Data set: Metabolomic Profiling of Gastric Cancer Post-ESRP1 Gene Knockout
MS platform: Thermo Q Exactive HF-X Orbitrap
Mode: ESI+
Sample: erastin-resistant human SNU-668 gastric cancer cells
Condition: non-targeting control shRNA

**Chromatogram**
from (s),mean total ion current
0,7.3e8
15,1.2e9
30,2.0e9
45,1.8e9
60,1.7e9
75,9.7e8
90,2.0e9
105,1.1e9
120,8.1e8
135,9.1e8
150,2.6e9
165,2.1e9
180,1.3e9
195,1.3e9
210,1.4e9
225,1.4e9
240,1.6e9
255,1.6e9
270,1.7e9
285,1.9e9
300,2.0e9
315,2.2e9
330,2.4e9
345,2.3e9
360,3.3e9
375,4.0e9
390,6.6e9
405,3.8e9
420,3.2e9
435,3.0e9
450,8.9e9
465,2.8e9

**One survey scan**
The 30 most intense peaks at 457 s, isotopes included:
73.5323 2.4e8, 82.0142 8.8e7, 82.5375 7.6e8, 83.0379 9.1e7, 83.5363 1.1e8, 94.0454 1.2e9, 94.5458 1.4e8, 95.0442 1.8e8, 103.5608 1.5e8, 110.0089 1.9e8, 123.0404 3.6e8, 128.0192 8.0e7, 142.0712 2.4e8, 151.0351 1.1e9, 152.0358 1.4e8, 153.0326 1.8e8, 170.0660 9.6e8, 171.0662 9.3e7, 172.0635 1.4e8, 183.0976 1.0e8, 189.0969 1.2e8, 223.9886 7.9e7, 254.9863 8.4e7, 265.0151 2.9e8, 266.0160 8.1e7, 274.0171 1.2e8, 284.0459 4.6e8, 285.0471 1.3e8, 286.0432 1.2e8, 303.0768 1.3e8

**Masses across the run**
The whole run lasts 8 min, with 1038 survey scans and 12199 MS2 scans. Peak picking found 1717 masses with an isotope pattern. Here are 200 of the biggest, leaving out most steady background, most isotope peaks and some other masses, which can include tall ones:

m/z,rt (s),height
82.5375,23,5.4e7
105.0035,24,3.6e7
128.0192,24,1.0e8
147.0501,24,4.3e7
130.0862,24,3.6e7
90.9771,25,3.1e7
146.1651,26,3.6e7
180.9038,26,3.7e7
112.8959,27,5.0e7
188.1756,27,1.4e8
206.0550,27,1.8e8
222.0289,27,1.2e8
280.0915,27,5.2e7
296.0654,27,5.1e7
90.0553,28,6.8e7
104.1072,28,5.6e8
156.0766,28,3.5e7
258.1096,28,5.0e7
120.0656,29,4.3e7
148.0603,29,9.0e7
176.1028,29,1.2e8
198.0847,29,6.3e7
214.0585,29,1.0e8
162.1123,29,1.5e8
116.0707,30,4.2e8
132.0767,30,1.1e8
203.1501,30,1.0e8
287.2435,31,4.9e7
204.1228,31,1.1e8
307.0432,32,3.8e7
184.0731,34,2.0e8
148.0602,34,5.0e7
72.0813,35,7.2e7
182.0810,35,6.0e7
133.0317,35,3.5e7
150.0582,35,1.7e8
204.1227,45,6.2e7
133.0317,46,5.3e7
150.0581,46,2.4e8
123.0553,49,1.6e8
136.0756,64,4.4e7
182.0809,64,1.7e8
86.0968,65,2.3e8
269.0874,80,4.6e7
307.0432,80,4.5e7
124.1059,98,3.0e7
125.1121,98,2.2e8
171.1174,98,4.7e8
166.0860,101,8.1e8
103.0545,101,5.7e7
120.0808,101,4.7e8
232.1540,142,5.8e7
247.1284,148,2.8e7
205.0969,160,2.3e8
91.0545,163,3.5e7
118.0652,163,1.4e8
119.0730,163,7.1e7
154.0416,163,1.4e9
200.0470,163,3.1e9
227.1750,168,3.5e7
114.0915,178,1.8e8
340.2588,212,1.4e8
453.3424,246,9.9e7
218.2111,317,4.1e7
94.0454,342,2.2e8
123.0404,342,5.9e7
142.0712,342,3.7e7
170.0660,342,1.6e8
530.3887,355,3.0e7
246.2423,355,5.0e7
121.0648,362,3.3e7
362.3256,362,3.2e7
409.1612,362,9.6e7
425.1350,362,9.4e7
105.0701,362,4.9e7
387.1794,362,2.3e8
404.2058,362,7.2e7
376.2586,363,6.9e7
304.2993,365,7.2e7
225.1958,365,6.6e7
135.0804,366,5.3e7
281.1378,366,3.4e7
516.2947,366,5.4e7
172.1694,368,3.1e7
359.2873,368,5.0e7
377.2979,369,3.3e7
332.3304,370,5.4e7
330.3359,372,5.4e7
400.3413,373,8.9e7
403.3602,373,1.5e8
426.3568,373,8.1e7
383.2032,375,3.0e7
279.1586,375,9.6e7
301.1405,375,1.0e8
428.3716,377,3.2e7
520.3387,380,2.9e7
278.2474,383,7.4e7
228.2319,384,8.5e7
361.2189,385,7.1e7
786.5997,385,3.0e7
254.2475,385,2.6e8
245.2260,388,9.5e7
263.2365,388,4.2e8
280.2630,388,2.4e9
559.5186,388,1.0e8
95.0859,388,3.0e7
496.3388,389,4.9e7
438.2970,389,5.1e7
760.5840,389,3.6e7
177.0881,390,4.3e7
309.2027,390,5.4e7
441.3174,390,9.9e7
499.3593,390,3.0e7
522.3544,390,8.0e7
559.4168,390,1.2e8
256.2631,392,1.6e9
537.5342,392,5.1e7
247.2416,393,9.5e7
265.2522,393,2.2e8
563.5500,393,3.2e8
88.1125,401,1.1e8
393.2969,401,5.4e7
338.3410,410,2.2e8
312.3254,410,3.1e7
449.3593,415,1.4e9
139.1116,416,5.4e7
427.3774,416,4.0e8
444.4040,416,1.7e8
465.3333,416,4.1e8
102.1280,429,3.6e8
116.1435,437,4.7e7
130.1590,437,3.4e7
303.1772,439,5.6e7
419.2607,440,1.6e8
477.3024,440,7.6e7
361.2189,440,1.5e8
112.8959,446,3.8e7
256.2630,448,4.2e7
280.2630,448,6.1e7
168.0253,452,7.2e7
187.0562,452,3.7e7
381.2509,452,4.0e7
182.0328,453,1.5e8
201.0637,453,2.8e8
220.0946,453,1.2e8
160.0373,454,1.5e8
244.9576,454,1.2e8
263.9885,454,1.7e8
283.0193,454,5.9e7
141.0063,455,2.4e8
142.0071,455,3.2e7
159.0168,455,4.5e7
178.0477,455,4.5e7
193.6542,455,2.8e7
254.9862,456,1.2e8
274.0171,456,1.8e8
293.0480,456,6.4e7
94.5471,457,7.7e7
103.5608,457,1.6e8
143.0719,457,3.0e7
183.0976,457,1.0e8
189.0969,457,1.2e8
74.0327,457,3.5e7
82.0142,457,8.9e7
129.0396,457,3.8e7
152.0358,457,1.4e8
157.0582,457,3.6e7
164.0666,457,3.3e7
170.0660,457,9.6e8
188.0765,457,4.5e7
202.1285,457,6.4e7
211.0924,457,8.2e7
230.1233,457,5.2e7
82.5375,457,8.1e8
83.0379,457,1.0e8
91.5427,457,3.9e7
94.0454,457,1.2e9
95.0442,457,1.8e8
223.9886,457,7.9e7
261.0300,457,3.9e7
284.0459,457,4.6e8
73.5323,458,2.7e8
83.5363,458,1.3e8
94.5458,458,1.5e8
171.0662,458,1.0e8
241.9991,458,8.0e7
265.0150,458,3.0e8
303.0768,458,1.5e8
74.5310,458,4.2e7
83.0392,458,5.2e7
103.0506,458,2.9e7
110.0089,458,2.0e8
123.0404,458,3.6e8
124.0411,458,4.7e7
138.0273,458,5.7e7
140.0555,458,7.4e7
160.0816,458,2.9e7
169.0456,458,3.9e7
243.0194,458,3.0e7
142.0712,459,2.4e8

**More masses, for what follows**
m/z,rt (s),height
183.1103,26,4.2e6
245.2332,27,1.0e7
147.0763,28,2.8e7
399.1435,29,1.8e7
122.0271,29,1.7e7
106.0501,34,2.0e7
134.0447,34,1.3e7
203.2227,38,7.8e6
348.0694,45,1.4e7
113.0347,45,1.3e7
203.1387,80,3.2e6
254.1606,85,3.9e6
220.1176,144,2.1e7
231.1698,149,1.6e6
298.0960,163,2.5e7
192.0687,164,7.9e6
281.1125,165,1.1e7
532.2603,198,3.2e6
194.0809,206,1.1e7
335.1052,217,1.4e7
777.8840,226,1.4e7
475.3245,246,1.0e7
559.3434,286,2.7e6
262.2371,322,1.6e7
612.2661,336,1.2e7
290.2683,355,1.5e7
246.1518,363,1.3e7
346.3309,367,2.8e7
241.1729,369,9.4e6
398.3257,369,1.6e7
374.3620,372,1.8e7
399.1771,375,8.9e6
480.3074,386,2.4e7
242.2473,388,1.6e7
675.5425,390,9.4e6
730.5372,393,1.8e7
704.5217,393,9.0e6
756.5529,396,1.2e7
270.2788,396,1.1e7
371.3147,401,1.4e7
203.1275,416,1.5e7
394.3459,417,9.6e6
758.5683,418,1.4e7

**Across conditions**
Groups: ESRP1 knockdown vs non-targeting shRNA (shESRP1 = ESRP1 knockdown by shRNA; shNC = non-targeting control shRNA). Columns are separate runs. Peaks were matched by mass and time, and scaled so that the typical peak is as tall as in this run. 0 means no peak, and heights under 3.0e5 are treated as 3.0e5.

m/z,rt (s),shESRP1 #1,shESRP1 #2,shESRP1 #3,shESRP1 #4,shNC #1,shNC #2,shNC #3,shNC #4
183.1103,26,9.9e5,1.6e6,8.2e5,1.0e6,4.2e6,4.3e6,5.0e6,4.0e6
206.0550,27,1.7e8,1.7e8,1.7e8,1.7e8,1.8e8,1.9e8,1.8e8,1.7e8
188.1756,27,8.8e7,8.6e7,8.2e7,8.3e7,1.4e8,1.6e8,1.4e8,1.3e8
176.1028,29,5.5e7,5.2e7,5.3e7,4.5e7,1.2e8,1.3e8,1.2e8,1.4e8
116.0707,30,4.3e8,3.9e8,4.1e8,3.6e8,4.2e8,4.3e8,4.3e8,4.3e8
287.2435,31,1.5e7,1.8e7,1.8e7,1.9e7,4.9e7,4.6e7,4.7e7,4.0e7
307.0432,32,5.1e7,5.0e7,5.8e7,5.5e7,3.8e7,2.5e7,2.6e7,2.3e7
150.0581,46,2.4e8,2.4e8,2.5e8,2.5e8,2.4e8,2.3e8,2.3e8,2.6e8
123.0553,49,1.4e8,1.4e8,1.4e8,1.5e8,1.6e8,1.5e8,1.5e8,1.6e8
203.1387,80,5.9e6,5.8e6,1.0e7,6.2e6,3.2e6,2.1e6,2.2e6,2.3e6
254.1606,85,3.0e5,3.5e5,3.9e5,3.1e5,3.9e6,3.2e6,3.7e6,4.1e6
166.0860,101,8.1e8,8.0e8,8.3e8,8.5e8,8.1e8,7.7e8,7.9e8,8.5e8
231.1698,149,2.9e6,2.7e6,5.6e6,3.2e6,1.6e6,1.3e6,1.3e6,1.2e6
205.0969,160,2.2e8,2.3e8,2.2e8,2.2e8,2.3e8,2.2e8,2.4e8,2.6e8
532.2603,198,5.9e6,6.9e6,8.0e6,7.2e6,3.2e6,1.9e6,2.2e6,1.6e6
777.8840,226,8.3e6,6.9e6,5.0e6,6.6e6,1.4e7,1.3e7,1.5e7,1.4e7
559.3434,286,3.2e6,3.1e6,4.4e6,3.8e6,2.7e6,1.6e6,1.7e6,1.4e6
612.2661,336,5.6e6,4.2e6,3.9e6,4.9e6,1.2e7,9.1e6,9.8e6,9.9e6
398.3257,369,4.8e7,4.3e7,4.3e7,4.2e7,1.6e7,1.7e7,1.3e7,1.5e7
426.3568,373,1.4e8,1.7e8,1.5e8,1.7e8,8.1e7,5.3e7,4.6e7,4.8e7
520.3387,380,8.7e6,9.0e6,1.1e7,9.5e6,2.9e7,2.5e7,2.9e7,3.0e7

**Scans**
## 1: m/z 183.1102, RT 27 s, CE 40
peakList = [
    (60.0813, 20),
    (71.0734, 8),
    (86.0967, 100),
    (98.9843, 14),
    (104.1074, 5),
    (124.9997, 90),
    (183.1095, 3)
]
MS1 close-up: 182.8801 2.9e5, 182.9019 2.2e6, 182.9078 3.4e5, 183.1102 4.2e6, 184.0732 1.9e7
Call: Tentatively N-Methyllysine, CNCCCCC(N)C(=O)O (C7H16N2O2, [M+Na]+). Another ion of the same compound would help confirm this.
Peak assignments: 60.0813 C3H10N+; 86.0967 C5H12N+ loss of C2H4NNaO2; 104.1074 C5H14NO+ loss of C2H2NNaO; 183.1095 C7H16N2NaO2+ precursor

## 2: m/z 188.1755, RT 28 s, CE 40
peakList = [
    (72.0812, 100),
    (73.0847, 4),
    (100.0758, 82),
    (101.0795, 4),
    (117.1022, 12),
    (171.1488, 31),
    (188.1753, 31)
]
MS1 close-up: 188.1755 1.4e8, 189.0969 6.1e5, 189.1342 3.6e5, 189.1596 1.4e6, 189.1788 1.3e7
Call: N1-Acetylspermidine, C9H21N3O, [M+H]+, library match (level 2). SMILES CC(=O)NCCCNCCCCN.
Peak assignments: 72.0812 C4H10N+; 100.0758 C5H10NO+ loss of C4H12N2; 117.1022 C5H13N2O+ loss of C4H9N; 171.1488 C9H19N2O+ loss of NH3; 188.1753 C9H22N3O+ precursor

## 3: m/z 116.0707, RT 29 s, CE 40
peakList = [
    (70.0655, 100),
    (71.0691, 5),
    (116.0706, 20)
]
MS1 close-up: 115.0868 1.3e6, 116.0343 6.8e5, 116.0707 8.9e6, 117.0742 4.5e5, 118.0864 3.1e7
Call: [M+H]+ of C5H9NO2; probably Proline, O=C(O)C1CCCN1 or a near isomer. Class: Carboxylic acids and derivatives.
Peak assignments: 70.0655 C4H8N+ loss of CH2O2; 116.0706 C5H10NO2+ precursor
Structure candidates for C5H9NO2 [M+H]+, most likely first: Proline, O=C(O)C1CCCN1 (0.46); other (0.54)

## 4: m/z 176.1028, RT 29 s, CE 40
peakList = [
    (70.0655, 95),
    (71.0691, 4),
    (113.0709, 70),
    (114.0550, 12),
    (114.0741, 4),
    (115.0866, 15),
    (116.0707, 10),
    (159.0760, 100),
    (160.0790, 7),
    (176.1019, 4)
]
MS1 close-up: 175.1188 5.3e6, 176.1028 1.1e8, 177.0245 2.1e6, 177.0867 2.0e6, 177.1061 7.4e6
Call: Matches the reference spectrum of Citrulline. Formula C6H13N3O3, ion [M+H]+, structure NC(=O)NCCCC(N)C(=O)O.
Peak assignments: 70.0655 C4H8N+; 113.0709 C5H9N2O+ loss of CH5NO2; 114.0550 C5H8NO2+ loss of CH6N2O; 115.0866 C5H11N2O+ loss of CH3NO2; 116.0707 C5H10NO2+ loss of CH4N2O; 159.0760 C6H11N2O3+ loss of NH3; 176.1019 C6H14N3O3+ precursor

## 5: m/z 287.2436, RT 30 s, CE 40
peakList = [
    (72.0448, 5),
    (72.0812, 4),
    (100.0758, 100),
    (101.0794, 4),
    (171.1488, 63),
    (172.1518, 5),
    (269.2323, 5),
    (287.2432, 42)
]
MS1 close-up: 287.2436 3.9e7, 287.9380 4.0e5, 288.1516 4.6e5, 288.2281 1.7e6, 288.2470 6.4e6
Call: [M+H]+ of C14H30N4O2, probably N1,N12-Diacetylspermine, CC(=O)NCCCNCCCCNCCCNC(C)=O.
Peak assignments: 72.0448 C3H6NO+; 100.0758 C5H10NO+; 171.1488 C9H19N2O+; 287.2432 C14H31N4O2+ precursor
Structure candidates for C14H30N4O2 [M+H]+, most likely first: N1,N12-Diacetylspermine, CC(=O)NCCCNCCCCNCCCNC(C)=O (0.73); other (0.27)

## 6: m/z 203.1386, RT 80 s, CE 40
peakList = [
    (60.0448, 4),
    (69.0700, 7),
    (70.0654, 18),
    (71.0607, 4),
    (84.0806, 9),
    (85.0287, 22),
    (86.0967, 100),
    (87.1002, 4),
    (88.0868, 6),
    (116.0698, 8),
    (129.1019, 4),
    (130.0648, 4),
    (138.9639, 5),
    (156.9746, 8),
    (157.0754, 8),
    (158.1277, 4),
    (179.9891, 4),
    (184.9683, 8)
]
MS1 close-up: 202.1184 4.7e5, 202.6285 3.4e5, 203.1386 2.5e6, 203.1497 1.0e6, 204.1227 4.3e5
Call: Likely formula C9H18N2O3 ([M+H]+, ion C9H19N2O3+). Class: Carboxylic acids and derivatives. This scan alone may not settle the call. The spectrum may be mixed.
Peak assignments: 60.0448 C2H6NO+; 69.0700 C5H9+; 70.0654 C4H8N+; 84.0806 C5H10N+; 85.0287 C4H5O2+; 86.0967 C5H12N+; 116.0698 C5H10NO2+ loss of C4H9NO; 129.1019 C6H13N2O+ loss of C3H6O2

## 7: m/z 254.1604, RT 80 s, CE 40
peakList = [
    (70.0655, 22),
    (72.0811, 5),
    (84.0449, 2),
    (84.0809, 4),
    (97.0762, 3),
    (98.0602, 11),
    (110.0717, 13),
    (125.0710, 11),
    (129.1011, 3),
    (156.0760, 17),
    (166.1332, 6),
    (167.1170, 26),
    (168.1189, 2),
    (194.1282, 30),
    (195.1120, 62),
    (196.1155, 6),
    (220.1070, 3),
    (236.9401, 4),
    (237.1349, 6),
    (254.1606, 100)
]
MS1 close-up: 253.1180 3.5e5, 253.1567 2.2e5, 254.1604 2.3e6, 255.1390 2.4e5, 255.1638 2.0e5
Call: Tentatively Verpacamide A, NC(N)=NCCCC1NC(=O)C2CCCN2C1=O or a related isomer (C11H19N5O2, [M+H]+).
Peak assignments: 70.0655 C4H8N+; 72.0811 C4H10N+; 84.0809 C5H10N+; 97.0762 C5H9N2+; 98.0602 C5H8NO+; 110.0717 C5H8N3+; 125.0710 C6H9N2O+; 156.0760 C6H10N3O2+ loss of C5H10N2; 166.1332 C9H16N3+ loss of C2H4N2O2; 194.1282 C10H16N3O+ loss of CH4N2O; 237.1349 C11H17N4O2+ loss of NH3; 254.1606 C11H20N5O2+ precursor

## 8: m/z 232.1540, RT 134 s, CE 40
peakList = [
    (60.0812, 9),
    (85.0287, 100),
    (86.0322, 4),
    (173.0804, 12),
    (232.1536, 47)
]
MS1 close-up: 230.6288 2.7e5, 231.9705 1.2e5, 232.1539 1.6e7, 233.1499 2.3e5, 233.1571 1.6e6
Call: Lipid CAR 4:0 (C11H21NO4, [M+H]+), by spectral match.
Peak assignments: 60.0812 C3H10N+; 85.0287 C4H5O2+; 173.0804 C8H13O4+ loss of C3H9N; 232.1536 C11H22NO4+ precursor

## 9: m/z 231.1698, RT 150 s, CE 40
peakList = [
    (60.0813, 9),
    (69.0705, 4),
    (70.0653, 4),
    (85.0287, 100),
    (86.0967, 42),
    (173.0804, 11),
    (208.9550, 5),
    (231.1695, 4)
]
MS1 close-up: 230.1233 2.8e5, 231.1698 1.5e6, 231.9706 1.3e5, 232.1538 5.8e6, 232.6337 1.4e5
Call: Likely formula C11H22N2O3 ([M+H]+, ion C11H23N2O3+).
Peak assignments: 60.0813 C3H10N+; 69.0705 C5H9+; 70.0653 C4H8N+; 85.0287 C4H5O2+; 86.0967 C5H12N+; 231.1695 C11H23N2O3+ precursor
Structure candidates for C11H22N2O3 [M+H]+, most likely first: H-Ile-Val-OH, CCC(C)C(N)C(=O)NC(C(=O)O)C(C)C (0.11); Leucylvaline, CC(C)CC(N)C(=O)NC(C(=O)O)C(C)C (0.05); other (0.84)

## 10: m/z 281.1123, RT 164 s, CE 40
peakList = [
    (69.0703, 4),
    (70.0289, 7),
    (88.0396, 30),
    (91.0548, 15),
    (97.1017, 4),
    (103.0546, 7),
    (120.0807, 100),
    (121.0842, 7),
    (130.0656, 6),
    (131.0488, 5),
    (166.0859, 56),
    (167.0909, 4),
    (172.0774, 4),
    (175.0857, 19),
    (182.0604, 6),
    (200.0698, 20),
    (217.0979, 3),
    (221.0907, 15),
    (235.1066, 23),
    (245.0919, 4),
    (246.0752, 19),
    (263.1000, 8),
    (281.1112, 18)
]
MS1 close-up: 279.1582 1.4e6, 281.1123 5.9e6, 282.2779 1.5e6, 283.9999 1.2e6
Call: Asp-Phe, C13H16N2O5, [M+H]+, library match (level 2). SMILES NC(CC(=O)O)C(=O)NC(Cc1ccccc1)C(=O)O.
Peak assignments: 70.0289 C3H4NO+; 88.0396 C3H6NO2+; 91.0548 C7H7+ benzyl/tropylium; 103.0546 C8H7+; 120.0807 C8H10N+ phenylalanine immonium; 130.0656 C9H8N+; 131.0488 C9H7O+; 166.0859 C9H12NO2+; 175.0857 C10H11N2O+; 182.0604 C12H8NO+; 200.0698 C12H10NO2+; 217.0979 C12H13N2O2+ loss of CH2O2 + H2O; 245.0919 C13H13N2O3+ loss of 2 H2O; 281.1112 C13H17N2O5+ precursor

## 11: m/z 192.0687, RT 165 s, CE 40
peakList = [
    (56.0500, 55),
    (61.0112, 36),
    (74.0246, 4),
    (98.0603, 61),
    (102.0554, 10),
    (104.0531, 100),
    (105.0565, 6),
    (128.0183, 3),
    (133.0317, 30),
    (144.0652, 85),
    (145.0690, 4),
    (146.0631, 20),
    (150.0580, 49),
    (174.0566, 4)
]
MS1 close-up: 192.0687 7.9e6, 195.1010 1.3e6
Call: Neutral formula C7H13NO3S ([M+H]+); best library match N-acetyl-dl-methionine, SMILES C(=O)(O)C(CCSC)NC(C)=O. Alternative with the same formula: CCCC(=O)NC(CS)C(=O)O.
Peak assignments: 56.0500 C3H6N+; 61.0112 C2H5S+; 74.0246 C2H4NO2+; 98.0603 C5H8NO+ loss of C2H6O2S; 102.0554 C4H8NO2+ loss of C3H6OS; 104.0531 C4H10NS+ loss of C3H4O3; 133.0317 C5H9O2S+ loss of C2H5NO; 144.0652 C6H10NO3+ loss of CH4S; 146.0631 C6H12NOS+ loss of CH2O2; 150.0580 C5H12NO2S+ loss of C2H2O

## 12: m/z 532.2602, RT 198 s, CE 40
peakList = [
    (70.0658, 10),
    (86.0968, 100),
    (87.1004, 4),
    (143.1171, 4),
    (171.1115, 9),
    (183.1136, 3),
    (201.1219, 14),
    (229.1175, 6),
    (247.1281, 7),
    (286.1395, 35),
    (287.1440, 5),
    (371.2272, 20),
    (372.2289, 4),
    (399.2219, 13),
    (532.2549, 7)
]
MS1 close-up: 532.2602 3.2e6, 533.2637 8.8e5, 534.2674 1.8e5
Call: Likely formula C22H37N5O10 ([M+H]+, ion C22H38N5O10+).
Peak assignments: 70.0658 C4H8N+; 86.0968 C5H12N+; 143.1171 C7H15N2O+; 286.1395 C12H20N3O5+; 371.2272 C16H35O9+; 399.2219 C17H35O10+

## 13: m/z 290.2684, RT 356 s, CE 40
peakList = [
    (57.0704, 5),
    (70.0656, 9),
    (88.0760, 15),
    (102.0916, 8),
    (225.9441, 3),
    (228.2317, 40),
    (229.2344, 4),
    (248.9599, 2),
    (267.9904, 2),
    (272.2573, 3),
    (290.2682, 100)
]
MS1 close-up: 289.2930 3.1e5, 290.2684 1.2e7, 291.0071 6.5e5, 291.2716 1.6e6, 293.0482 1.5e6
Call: Tentatively 2-[decyl-[2-(2-hydroxyethoxy)ethyl]amino]ethanol, CCCCCCCCCCN(CCO)CCOCCO or a related isomer (C16H35NO3, [M+H]+). Class: Organonitrogen compounds.
Peak assignments: 57.0704 C4H9+; 70.0656 C4H8N+; 88.0760 C4H10NO+; 102.0916 C5H12NO+; 228.2317 C14H30NO+ loss of C2H6O2; 290.2682 C16H36NO3+ precursor

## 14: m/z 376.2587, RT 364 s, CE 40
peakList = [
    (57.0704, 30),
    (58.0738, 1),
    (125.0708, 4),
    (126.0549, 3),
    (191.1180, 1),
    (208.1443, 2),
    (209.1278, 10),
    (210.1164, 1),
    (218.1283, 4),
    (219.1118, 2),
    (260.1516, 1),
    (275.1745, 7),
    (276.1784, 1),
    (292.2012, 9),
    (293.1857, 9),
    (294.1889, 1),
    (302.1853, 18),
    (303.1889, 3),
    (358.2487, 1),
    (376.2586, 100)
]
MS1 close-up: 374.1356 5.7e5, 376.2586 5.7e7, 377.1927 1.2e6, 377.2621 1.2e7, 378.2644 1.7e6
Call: [M+H]+ of C21H33N3O3, probably CC(C)(C)C(=O)Nc1cc(NC(=O)C(C)(C)C)cc(NC(=O)C(C)(C)C)c1. Class: Benzene and substituted derivatives.
Peak assignments: 57.0704 C4H9+; 125.0708 C6H9N2O+; 126.0549 C6H8NO2+; 191.1180 C11H15N2O+; 208.1443 C11H18N3O+; 209.1278 C11H17N2O2+; 218.1283 C12H16N3O+; 292.2012 C16H26N3O2+ loss of C5H8O; 293.1857 C16H25N2O3+ loss of C5H9N; 358.2487 C21H32N3O2+ loss of H2O; 376.2586 C21H34N3O3+ precursor
Structure candidates for C21H33N3O3 [M+H]+, most likely first: CC(C)(C)C(=O)Nc1cc(NC(=O)C(C)(C)C)cc(NC(=O)C(C)(C)C)c1 (0.75); other (0.25)

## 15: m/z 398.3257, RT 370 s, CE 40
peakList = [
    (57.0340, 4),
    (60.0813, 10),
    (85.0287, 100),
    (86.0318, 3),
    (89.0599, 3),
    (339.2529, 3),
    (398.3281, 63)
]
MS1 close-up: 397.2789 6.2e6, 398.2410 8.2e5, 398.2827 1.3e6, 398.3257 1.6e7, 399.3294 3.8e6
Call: [M+H]+ of CAR 16:1, C23H43NO4 (rule-based lipid annotation).
Peak assignments: 60.0813 C3H10N+; 85.0287 C4H5O2+; 398.3281 C23H44NO4+ precursor

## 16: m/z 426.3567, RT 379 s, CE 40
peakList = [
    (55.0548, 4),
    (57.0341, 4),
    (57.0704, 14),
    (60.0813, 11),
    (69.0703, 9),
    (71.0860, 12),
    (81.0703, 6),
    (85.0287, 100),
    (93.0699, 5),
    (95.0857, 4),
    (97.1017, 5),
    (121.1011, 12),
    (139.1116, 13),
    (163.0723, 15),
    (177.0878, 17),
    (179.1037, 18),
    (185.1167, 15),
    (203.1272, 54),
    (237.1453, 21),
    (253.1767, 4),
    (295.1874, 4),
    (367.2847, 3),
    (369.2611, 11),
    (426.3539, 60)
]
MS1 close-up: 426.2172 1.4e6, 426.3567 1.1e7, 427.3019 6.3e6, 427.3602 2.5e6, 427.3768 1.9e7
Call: Level 3: CAR 18:1 | C25H47NO4 | [M+H]+.
Peak assignments: 55.0548 C4H7+; 57.0704 C4H9+; 60.0813 C3H10N+; 69.0703 C5H9+; 71.0860 C5H11+; 81.0703 C6H9+; 85.0287 C4H5O2+; 93.0699 C7H9+; 97.1017 C7H13+; 121.1011 C9H13+; 139.1116 C9H15O+; 185.1167 C10H17O3+; 203.1272 C10H19O4+; 426.3539 C25H48NO4+ precursor

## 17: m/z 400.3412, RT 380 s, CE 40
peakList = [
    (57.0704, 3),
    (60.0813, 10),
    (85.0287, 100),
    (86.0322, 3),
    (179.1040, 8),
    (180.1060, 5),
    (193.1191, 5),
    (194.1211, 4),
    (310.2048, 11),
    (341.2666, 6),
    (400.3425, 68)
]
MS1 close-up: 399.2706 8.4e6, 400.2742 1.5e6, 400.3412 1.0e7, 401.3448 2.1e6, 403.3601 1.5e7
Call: Fragments are those of a acylcarnitine. Mass fits CAR 16:0, C23H45NO4, as [M+H]+.
Peak assignments: 60.0813 C3H10N+; 85.0287 C4H5O2+; 400.3425 C23H46NO4+ precursor

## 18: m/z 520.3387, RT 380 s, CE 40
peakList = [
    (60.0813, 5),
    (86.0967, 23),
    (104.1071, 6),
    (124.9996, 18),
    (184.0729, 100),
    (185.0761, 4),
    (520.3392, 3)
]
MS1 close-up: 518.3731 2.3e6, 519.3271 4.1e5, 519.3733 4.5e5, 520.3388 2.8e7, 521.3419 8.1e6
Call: LPC 18:2, C26H50NO7P, [M+H]+; lysophosphatidylcholine by its class-specific fragments.
Peak assignments: 60.0813 C3H10N+; 86.0967 C5H12N+; 104.1071 C5H14NO+; 124.9996 C2H6O4P+; 184.0729 C5H15NO4P+; 520.3392 C26H51NO7P+ precursor

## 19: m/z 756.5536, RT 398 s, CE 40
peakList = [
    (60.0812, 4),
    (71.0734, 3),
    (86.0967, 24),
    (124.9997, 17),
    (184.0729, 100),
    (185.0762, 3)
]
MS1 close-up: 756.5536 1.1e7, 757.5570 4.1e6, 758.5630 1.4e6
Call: [M+H]+ of PC 34:3, C42H78NO8P.
Peak assignments: 60.0812 C3H10N+; 86.0967 C5H12N+; 124.9997 C2H6O4P+; 184.0729 C5H15NO4P+

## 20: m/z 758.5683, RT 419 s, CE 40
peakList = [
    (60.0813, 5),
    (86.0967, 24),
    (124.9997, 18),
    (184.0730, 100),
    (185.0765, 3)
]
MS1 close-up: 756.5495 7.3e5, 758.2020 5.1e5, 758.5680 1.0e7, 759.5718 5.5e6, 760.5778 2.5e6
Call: PC 34:2, C42H80NO8P, [M+H]+; phosphatidylcholine by its class-specific fragments.
Peak assignments: 60.0813 C3H10N+; 86.0967 C5H12N+; 124.9997 C2H6O4P+; 184.0730 C5H15NO4P+

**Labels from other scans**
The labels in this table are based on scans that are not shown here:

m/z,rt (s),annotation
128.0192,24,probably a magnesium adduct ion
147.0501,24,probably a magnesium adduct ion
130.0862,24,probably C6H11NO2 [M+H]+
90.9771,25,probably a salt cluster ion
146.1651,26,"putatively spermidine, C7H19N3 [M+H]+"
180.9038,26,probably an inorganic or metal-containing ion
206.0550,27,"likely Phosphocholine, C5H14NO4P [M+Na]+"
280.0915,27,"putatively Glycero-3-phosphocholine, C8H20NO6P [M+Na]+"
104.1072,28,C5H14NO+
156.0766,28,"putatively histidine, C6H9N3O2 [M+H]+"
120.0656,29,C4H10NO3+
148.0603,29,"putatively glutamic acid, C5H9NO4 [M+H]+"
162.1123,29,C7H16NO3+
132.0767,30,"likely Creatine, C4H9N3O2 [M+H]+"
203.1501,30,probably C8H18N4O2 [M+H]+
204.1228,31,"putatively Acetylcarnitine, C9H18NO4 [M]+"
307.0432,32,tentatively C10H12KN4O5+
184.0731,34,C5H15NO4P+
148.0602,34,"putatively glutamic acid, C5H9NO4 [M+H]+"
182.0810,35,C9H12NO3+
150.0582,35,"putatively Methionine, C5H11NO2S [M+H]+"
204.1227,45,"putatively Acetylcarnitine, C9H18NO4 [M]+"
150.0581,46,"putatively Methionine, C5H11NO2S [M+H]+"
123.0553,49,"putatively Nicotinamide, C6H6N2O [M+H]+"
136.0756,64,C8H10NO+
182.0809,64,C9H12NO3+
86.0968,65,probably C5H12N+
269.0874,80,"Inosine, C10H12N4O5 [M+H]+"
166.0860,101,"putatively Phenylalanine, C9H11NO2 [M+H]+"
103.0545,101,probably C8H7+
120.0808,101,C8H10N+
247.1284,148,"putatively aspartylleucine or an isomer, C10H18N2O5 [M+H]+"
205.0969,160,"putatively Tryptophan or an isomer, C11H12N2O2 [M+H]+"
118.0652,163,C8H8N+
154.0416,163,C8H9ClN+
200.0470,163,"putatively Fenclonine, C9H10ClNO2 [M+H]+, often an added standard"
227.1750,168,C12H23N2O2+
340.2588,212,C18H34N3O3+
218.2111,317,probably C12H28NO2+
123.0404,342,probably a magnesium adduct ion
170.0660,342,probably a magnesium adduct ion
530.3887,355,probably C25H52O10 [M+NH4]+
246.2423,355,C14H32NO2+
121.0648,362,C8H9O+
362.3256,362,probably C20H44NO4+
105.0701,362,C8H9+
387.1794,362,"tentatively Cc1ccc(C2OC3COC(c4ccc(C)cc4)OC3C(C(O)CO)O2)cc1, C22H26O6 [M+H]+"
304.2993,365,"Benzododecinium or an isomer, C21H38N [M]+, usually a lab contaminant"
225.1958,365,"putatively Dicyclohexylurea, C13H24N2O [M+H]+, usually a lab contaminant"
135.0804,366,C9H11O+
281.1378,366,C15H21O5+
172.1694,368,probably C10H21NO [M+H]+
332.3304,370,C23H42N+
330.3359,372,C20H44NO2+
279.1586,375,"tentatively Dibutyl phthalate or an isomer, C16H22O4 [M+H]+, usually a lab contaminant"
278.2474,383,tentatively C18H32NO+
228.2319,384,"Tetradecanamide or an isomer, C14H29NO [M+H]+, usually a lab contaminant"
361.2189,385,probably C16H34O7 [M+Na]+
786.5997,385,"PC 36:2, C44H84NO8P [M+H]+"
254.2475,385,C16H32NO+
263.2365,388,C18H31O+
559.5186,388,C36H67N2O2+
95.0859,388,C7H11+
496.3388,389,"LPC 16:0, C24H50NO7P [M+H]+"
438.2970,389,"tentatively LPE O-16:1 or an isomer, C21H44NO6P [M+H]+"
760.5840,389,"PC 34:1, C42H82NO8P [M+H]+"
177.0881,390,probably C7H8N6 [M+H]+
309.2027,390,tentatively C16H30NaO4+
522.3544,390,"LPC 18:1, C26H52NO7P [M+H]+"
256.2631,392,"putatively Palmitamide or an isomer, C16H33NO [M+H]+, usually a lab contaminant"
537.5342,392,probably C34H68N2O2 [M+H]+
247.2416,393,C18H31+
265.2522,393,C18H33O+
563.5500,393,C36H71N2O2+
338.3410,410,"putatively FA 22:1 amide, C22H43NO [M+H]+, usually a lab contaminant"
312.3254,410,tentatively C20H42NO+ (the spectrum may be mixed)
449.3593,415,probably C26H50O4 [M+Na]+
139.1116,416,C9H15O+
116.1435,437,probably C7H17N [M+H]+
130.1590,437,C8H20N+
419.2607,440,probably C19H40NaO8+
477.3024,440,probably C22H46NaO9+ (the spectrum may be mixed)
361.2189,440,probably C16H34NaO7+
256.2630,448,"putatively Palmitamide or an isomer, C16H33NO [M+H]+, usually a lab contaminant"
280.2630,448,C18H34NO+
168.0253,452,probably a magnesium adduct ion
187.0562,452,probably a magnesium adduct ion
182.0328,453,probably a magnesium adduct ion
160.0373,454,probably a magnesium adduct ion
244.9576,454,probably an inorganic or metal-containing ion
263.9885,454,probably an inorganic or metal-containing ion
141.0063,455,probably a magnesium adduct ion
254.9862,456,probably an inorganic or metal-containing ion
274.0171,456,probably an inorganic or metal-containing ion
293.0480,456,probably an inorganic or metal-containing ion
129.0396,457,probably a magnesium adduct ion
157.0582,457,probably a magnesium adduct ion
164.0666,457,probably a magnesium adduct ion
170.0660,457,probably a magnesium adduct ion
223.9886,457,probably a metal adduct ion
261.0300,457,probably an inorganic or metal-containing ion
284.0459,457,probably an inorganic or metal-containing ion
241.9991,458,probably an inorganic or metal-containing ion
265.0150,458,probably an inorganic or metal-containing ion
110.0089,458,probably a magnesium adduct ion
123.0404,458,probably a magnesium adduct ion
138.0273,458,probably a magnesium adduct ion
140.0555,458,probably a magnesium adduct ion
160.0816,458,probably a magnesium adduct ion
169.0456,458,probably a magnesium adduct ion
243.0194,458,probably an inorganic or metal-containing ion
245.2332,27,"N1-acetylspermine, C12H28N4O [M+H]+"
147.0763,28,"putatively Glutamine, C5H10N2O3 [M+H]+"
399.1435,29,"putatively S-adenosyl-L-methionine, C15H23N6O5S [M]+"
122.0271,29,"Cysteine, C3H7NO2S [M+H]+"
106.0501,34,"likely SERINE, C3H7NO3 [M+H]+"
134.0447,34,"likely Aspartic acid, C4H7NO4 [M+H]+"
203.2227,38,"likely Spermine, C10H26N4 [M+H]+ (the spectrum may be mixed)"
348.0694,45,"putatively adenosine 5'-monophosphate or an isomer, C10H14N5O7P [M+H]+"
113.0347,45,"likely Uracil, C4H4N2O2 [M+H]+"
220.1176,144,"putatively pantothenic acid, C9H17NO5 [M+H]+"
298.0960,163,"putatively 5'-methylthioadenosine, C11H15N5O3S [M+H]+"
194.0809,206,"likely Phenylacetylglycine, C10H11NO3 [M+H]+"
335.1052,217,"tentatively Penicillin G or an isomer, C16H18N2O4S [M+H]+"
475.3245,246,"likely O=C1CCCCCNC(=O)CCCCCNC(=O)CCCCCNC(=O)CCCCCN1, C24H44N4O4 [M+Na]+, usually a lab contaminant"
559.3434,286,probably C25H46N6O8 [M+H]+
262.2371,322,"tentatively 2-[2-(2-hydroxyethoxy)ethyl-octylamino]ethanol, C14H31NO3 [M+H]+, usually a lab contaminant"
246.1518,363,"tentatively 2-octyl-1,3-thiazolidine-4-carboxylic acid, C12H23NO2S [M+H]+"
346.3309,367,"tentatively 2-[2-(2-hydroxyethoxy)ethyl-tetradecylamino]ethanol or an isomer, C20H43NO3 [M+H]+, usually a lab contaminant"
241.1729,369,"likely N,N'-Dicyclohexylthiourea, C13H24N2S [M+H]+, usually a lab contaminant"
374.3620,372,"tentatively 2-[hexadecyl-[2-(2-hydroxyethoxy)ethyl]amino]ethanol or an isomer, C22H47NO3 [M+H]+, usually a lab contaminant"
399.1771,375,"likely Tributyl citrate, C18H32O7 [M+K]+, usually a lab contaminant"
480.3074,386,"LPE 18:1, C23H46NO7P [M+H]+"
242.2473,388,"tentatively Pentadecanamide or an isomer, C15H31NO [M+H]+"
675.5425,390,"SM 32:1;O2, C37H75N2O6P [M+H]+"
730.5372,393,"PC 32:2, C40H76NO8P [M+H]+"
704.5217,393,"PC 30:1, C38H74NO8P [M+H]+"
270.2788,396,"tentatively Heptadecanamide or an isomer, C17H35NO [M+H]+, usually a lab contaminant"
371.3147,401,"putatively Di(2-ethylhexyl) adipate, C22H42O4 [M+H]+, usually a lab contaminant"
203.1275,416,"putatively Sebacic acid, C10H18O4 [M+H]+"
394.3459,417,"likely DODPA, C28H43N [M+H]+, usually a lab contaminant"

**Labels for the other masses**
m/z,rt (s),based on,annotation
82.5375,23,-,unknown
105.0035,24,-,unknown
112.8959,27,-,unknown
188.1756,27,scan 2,"putatively N1-Acetylspermidine, C9H21N3O [M+H]+"
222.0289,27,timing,probably [M+K]+ of the molecule that gives 206.0550 (likely Phosphocholine)
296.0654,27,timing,probably [M+K]+ of the molecule that gives 280.0915 (putatively Glycero-3-phosphocholine)
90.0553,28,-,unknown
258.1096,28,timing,probably [M+H]+ of the molecule that gives 280.0915 (putatively Glycero-3-phosphocholine)
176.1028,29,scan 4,"putatively Citrulline, C6H13N3O3 [M+H]+"
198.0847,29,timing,probably [M+Na]+ of the molecule that gives 176.1028 (putatively Citrulline)
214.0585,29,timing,probably [M+K]+ of the molecule that gives 176.1028 (putatively Citrulline)
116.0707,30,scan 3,"likely Proline or an isomer, C5H9NO2 [M+H]+"
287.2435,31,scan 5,"likely N1,N12-Diacetylspermine, C14H30N4O2 [M+H]+"
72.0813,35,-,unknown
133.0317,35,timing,probably [M+H-NH3]+ of the molecule that gives 150.0582 (putatively Methionine)
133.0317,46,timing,probably [M+H-NH3]+ of the molecule that gives 150.0581 (putatively Methionine)
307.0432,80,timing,probably [M+K]+ of the molecule that gives 269.0874 (Inosine)
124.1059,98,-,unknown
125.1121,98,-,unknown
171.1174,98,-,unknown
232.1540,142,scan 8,"putatively CAR 4:0, C11H21NO4 [M+H]+"
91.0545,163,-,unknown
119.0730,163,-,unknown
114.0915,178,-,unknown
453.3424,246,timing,"probably [M+H]+ of the molecule that gives 475.3245 (likely O=C1CCCCCNC(=O)CCCCCNC(=O)CCCCCNC(=O)CCCCCN1), usually a lab contaminant"
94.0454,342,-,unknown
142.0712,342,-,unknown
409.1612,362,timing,probably [M+Na]+ of the molecule that gives 387.1794 (C22H26O6)
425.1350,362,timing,probably [M+K]+ of the molecule that gives 387.1794 (C22H26O6)
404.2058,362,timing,probably [M+NH4]+ of the molecule that gives 387.1794 (C22H26O6)
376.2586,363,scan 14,"likely CC(C)(C)C(=O)Nc1cc(NC(=O)C(C)(C)C)cc(NC(=O)C(C)(C)C)c1, C21H33N3O3 [M+H]+, usually a lab contaminant"
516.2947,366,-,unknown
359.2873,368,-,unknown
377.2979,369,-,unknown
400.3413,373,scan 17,"CAR 16:0, C23H45NO4 [M+H]+"
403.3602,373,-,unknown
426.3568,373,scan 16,"CAR 18:1, C25H47NO4 [M+H]+"
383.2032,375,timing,"probably [M+Na]+ of the molecule that gives 399.1771 (likely Tributyl citrate), usually a lab contaminant"
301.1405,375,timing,"probably [M+Na]+ of the molecule that gives 279.1586 (tentatively Dibutyl phthalate or an isomer), usually a lab contaminant"
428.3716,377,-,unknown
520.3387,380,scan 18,"LPC 18:2, C26H50NO7P [M+H]+"
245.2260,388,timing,probably [M+H-H2O]+ of the molecule that gives 263.2365 (C18H30O)
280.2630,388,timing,probably [M+NH4]+ of the molecule that gives 263.2365 (C18H30O)
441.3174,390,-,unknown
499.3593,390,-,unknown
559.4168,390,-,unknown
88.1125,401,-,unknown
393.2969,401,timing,"probably [M+Na]+ of the molecule that gives 371.3147 (putatively Di(2-ethylhexyl) adipate), usually a lab contaminant"
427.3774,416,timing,probably [M+H]+ of the molecule that gives 449.3593 (C26H50O4)
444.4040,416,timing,probably [M+NH4]+ of the molecule that gives 449.3593 (C26H50O4)
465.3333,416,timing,probably [M+K]+ of the molecule that gives 449.3593 (C26H50O4)
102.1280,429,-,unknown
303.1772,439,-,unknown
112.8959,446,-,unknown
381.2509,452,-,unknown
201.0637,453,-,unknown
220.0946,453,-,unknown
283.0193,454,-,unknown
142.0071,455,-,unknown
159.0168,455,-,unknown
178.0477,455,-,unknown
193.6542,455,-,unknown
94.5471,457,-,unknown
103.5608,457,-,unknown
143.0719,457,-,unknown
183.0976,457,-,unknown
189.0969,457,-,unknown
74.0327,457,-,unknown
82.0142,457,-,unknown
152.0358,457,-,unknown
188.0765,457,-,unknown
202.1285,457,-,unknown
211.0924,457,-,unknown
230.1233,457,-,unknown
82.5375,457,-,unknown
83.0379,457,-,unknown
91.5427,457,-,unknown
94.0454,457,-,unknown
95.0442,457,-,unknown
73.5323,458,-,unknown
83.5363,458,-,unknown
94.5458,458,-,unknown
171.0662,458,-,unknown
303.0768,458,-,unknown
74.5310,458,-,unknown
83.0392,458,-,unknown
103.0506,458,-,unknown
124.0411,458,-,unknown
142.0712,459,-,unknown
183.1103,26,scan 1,"tentatively N-Methyllysine, C7H16N2O2 [M+Na]+"
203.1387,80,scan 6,probably C9H18N2O3 [M+H]+ (the spectrum may be mixed)
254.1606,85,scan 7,"tentatively Verpacamide A or an isomer, C11H19N5O2 [M+H]+"
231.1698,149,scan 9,probably C11H22N2O3 [M+H]+
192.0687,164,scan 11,"putatively N-acetyl-dl-methionine or an isomer, C7H13NO3S [M+H]+"
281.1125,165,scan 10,"putatively Asp-Phe, C13H16N2O5 [M+H]+"
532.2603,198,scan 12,probably C22H37N5O10 [M+H]+
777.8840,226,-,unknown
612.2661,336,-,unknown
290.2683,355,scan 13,"tentatively 2-[decyl-[2-(2-hydroxyethoxy)ethyl]amino]ethanol or an isomer, C16H35NO3 [M+H]+, usually a lab contaminant"
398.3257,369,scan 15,"CAR 16:1, C23H43NO4 [M+H]+"
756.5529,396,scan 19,"PC 34:3, C42H78NO8P [M+H]+"
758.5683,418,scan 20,"PC 34:2, C42H80NO8P [M+H]+"

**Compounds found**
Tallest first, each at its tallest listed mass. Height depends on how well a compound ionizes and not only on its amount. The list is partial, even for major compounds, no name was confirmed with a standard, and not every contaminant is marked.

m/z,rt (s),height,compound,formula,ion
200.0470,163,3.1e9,"putatively Fenclonine, often an added standard",C9H10ClNO2,[M+H]+
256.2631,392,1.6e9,"putatively Palmitamide or an isomer, usually a lab contaminant",C16H33NO,[M+H]+
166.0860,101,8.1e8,putatively Phenylalanine,C9H11NO2,[M+H]+
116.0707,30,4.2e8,likely Proline or an isomer,C5H9NO2,[M+H]+
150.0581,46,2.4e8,putatively Methionine,C5H11NO2S,[M+H]+
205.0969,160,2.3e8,putatively Tryptophan or an isomer,C11H12N2O2,[M+H]+
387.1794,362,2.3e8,tentatively Cc1ccc(C2OC3COC(c4ccc(C)cc4)OC3C(C(O)CO)O2)cc1,C22H26O6,[M+H]+
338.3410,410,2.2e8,"putatively FA 22:1 amide, usually a lab contaminant",C22H43NO,[M+H]+
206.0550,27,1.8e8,likely Phosphocholine,C5H14NO4P,[M+Na]+
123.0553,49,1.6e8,putatively Nicotinamide,C6H6N2O,[M+H]+
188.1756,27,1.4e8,putatively N1-Acetylspermidine,C9H21N3O,[M+H]+
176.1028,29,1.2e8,putatively Citrulline,C6H13N3O3,[M+H]+
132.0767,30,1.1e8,likely Creatine,C4H9N3O2,[M+H]+
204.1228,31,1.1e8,putatively Acetylcarnitine,C9H18NO4,[M]+
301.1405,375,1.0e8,"tentatively Dibutyl phthalate or an isomer, usually a lab contaminant",C16H22O4,probably [M+Na]+
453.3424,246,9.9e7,"likely O=C1CCCCCNC(=O)CCCCCNC(=O)CCCCCNC(=O)CCCCCN1, usually a lab contaminant",C24H44N4O4,probably [M+H]+
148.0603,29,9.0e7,putatively glutamic acid,C5H9NO4,[M+H]+
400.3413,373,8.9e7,CAR 16:0,C23H45NO4,[M+H]+
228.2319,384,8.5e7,"Tetradecanamide or an isomer, usually a lab contaminant",C14H29NO,[M+H]+
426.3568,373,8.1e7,CAR 18:1,C25H47NO4,[M+H]+
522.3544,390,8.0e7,LPC 18:1,C26H52NO7P,[M+H]+
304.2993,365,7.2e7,"Benzododecinium or an isomer, usually a lab contaminant",C21H38N,[M]+
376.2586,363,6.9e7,"likely CC(C)(C)C(=O)Nc1cc(NC(=O)C(C)(C)C)cc(NC(=O)C(C)(C)C)c1, usually a lab contaminant",C21H33N3O3,[M+H]+
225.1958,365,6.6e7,"putatively Dicyclohexylurea, usually a lab contaminant",C13H24N2O,[M+H]+
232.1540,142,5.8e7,putatively CAR 4:0,C11H21NO4,[M+H]+
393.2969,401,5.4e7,"putatively Di(2-ethylhexyl) adipate, usually a lab contaminant",C22H42O4,probably [M+Na]+
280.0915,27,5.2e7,putatively Glycero-3-phosphocholine,C8H20NO6P,[M+Na]+
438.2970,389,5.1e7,tentatively LPE O-16:1 or an isomer,C21H44NO6P,[M+H]+
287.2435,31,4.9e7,"likely N1,N12-Diacetylspermine",C14H30N4O2,[M+H]+
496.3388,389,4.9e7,LPC 16:0,C24H50NO7P,[M+H]+
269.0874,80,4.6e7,Inosine,C10H12N4O5,[M+H]+
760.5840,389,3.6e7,PC 34:1,C42H82NO8P,[M+H]+
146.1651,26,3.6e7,putatively spermidine,C7H19N3,[M+H]+
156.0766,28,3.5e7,putatively histidine,C6H9N3O2,[M+H]+
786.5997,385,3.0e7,PC 36:2,C44H84NO8P,[M+H]+
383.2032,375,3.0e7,"likely Tributyl citrate, usually a lab contaminant",C18H32O7,probably [M+Na]+
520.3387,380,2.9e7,LPC 18:2,C26H50NO7P,[M+H]+
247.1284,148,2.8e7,putatively aspartylleucine or an isomer,C10H18N2O5,[M+H]+
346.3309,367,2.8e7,"tentatively 2-[2-(2-hydroxyethoxy)ethyl-tetradecylamino]ethanol or an isomer, usually a lab contaminant",C20H43NO3,[M+H]+
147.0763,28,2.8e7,putatively Glutamine,C5H10N2O3,[M+H]+
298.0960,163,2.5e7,putatively 5'-methylthioadenosine,C11H15N5O3S,[M+H]+
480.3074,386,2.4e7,LPE 18:1,C23H46NO7P,[M+H]+
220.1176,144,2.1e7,putatively pantothenic acid,C9H17NO5,[M+H]+
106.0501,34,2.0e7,likely SERINE,C3H7NO3,[M+H]+
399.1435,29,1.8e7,putatively S-adenosyl-L-methionine,C15H23N6O5S,[M]+
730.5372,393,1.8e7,PC 32:2,C40H76NO8P,[M+H]+
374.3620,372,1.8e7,"tentatively 2-[hexadecyl-[2-(2-hydroxyethoxy)ethyl]amino]ethanol or an isomer, usually a lab contaminant",C22H47NO3,[M+H]+
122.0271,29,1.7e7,Cysteine,C3H7NO2S,[M+H]+
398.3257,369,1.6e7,CAR 16:1,C23H43NO4,[M+H]+
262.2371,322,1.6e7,"tentatively 2-[2-(2-hydroxyethoxy)ethyl-octylamino]ethanol, usually a lab contaminant",C14H31NO3,[M+H]+
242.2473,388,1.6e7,tentatively Pentadecanamide or an isomer,C15H31NO,[M+H]+
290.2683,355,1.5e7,"tentatively 2-[decyl-[2-(2-hydroxyethoxy)ethyl]amino]ethanol or an isomer, usually a lab contaminant",C16H35NO3,[M+H]+
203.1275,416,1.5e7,putatively Sebacic acid,C10H18O4,[M+H]+
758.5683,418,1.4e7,PC 34:2,C42H80NO8P,[M+H]+
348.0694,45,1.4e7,putatively adenosine 5'-monophosphate or an isomer,C10H14N5O7P,[M+H]+
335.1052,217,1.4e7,tentatively Penicillin G or an isomer,C16H18N2O4S,[M+H]+
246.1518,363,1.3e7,"tentatively 2-octyl-1,3-thiazolidine-4-carboxylic acid",C12H23NO2S,[M+H]+
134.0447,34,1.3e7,likely Aspartic acid,C4H7NO4,[M+H]+
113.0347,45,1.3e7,likely Uracil,C4H4N2O2,[M+H]+
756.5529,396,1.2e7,PC 34:3,C42H78NO8P,[M+H]+
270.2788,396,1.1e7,"tentatively Heptadecanamide or an isomer, usually a lab contaminant",C17H35NO,[M+H]+
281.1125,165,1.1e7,putatively Asp-Phe,C13H16N2O5,[M+H]+
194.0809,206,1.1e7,likely Phenylacetylglycine,C10H11NO3,[M+H]+
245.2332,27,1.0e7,N1-acetylspermine,C12H28N4O,[M+H]+
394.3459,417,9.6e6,"likely DODPA, usually a lab contaminant",C28H43N,[M+H]+
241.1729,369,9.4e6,"likely N,N'-Dicyclohexylthiourea, usually a lab contaminant",C13H24N2S,[M+H]+
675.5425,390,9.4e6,SM 32:1;O2,C37H75N2O6P,[M+H]+
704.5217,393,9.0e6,PC 30:1,C38H74NO8P,[M+H]+
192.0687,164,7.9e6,putatively N-acetyl-dl-methionine or an isomer,C7H13NO3S,[M+H]+
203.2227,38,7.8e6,likely Spermine (the spectrum may be mixed),C10H26N4,[M+H]+

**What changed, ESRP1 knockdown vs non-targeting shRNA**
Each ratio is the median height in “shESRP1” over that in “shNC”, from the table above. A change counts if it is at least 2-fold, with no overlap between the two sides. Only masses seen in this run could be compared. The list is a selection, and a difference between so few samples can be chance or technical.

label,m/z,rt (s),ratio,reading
probably C22H37N5O10 [M+H]+,532.2603,198,3.4,higher in shESRP1
"CAR 18:1, C25H47NO4 [M+H]+",426.3568,373,3.2,higher in shESRP1
"CAR 16:1, C23H43NO4 [M+H]+",398.3257,369,2.8,higher in shESRP1
probably C9H18N2O3 [M+H]+ (the spectrum may be mixed),203.1387,80,2.7,higher in shESRP1
probably C11H22N2O3 [M+H]+,231.1698,149,2.3,higher in shESRP1
probably C25H46N6O8 [M+H]+,559.3434,286,2.1,higher in shESRP1
tentatively C10H12KN4O5+,307.0432,32,2.1,higher in shESRP1
"putatively Methionine, C5H11NO2S [M+H]+",150.0581,46,1,no clear change
"putatively Phenylalanine, C9H11NO2 [M+H]+",166.0860,101,1,no clear change
"likely Phosphocholine, C5H14NO4P [M+Na]+",206.0550,27,0.94,no clear change
"putatively Tryptophan or an isomer, C11H12N2O2 [M+H]+",205.0969,160,0.94,no clear change
"likely Proline or an isomer, C5H9NO2 [M+H]+",116.0707,30,0.93,no clear change
"putatively Nicotinamide, C6H6N2O [M+H]+",123.0553,49,0.9,no clear change
"putatively N1-Acetylspermidine, C9H21N3O [M+H]+",188.1756,27,0.6,no clear change
unknown,777.8840,226,0.48,lower in shESRP1
unknown,612.2661,336,0.46,lower in shESRP1
"putatively Citrulline, C6H13N3O3 [M+H]+",176.1028,29,0.42,lower in shESRP1
"likely N1,N12-Diacetylspermine, C14H30N4O2 [M+H]+",287.2435,31,0.39,lower in shESRP1
"LPC 18:2, C26H50NO7P [M+H]+",520.3387,380,0.32,lower in shESRP1
"tentatively N-Methyllysine, C7H16N2O2 [M+Na]+",183.1103,26,0.23,lower in shESRP1
"tentatively Verpacamide A or an isomer, C11H19N5O2 [M+H]+",254.1606,85,0.087,lower in shESRP1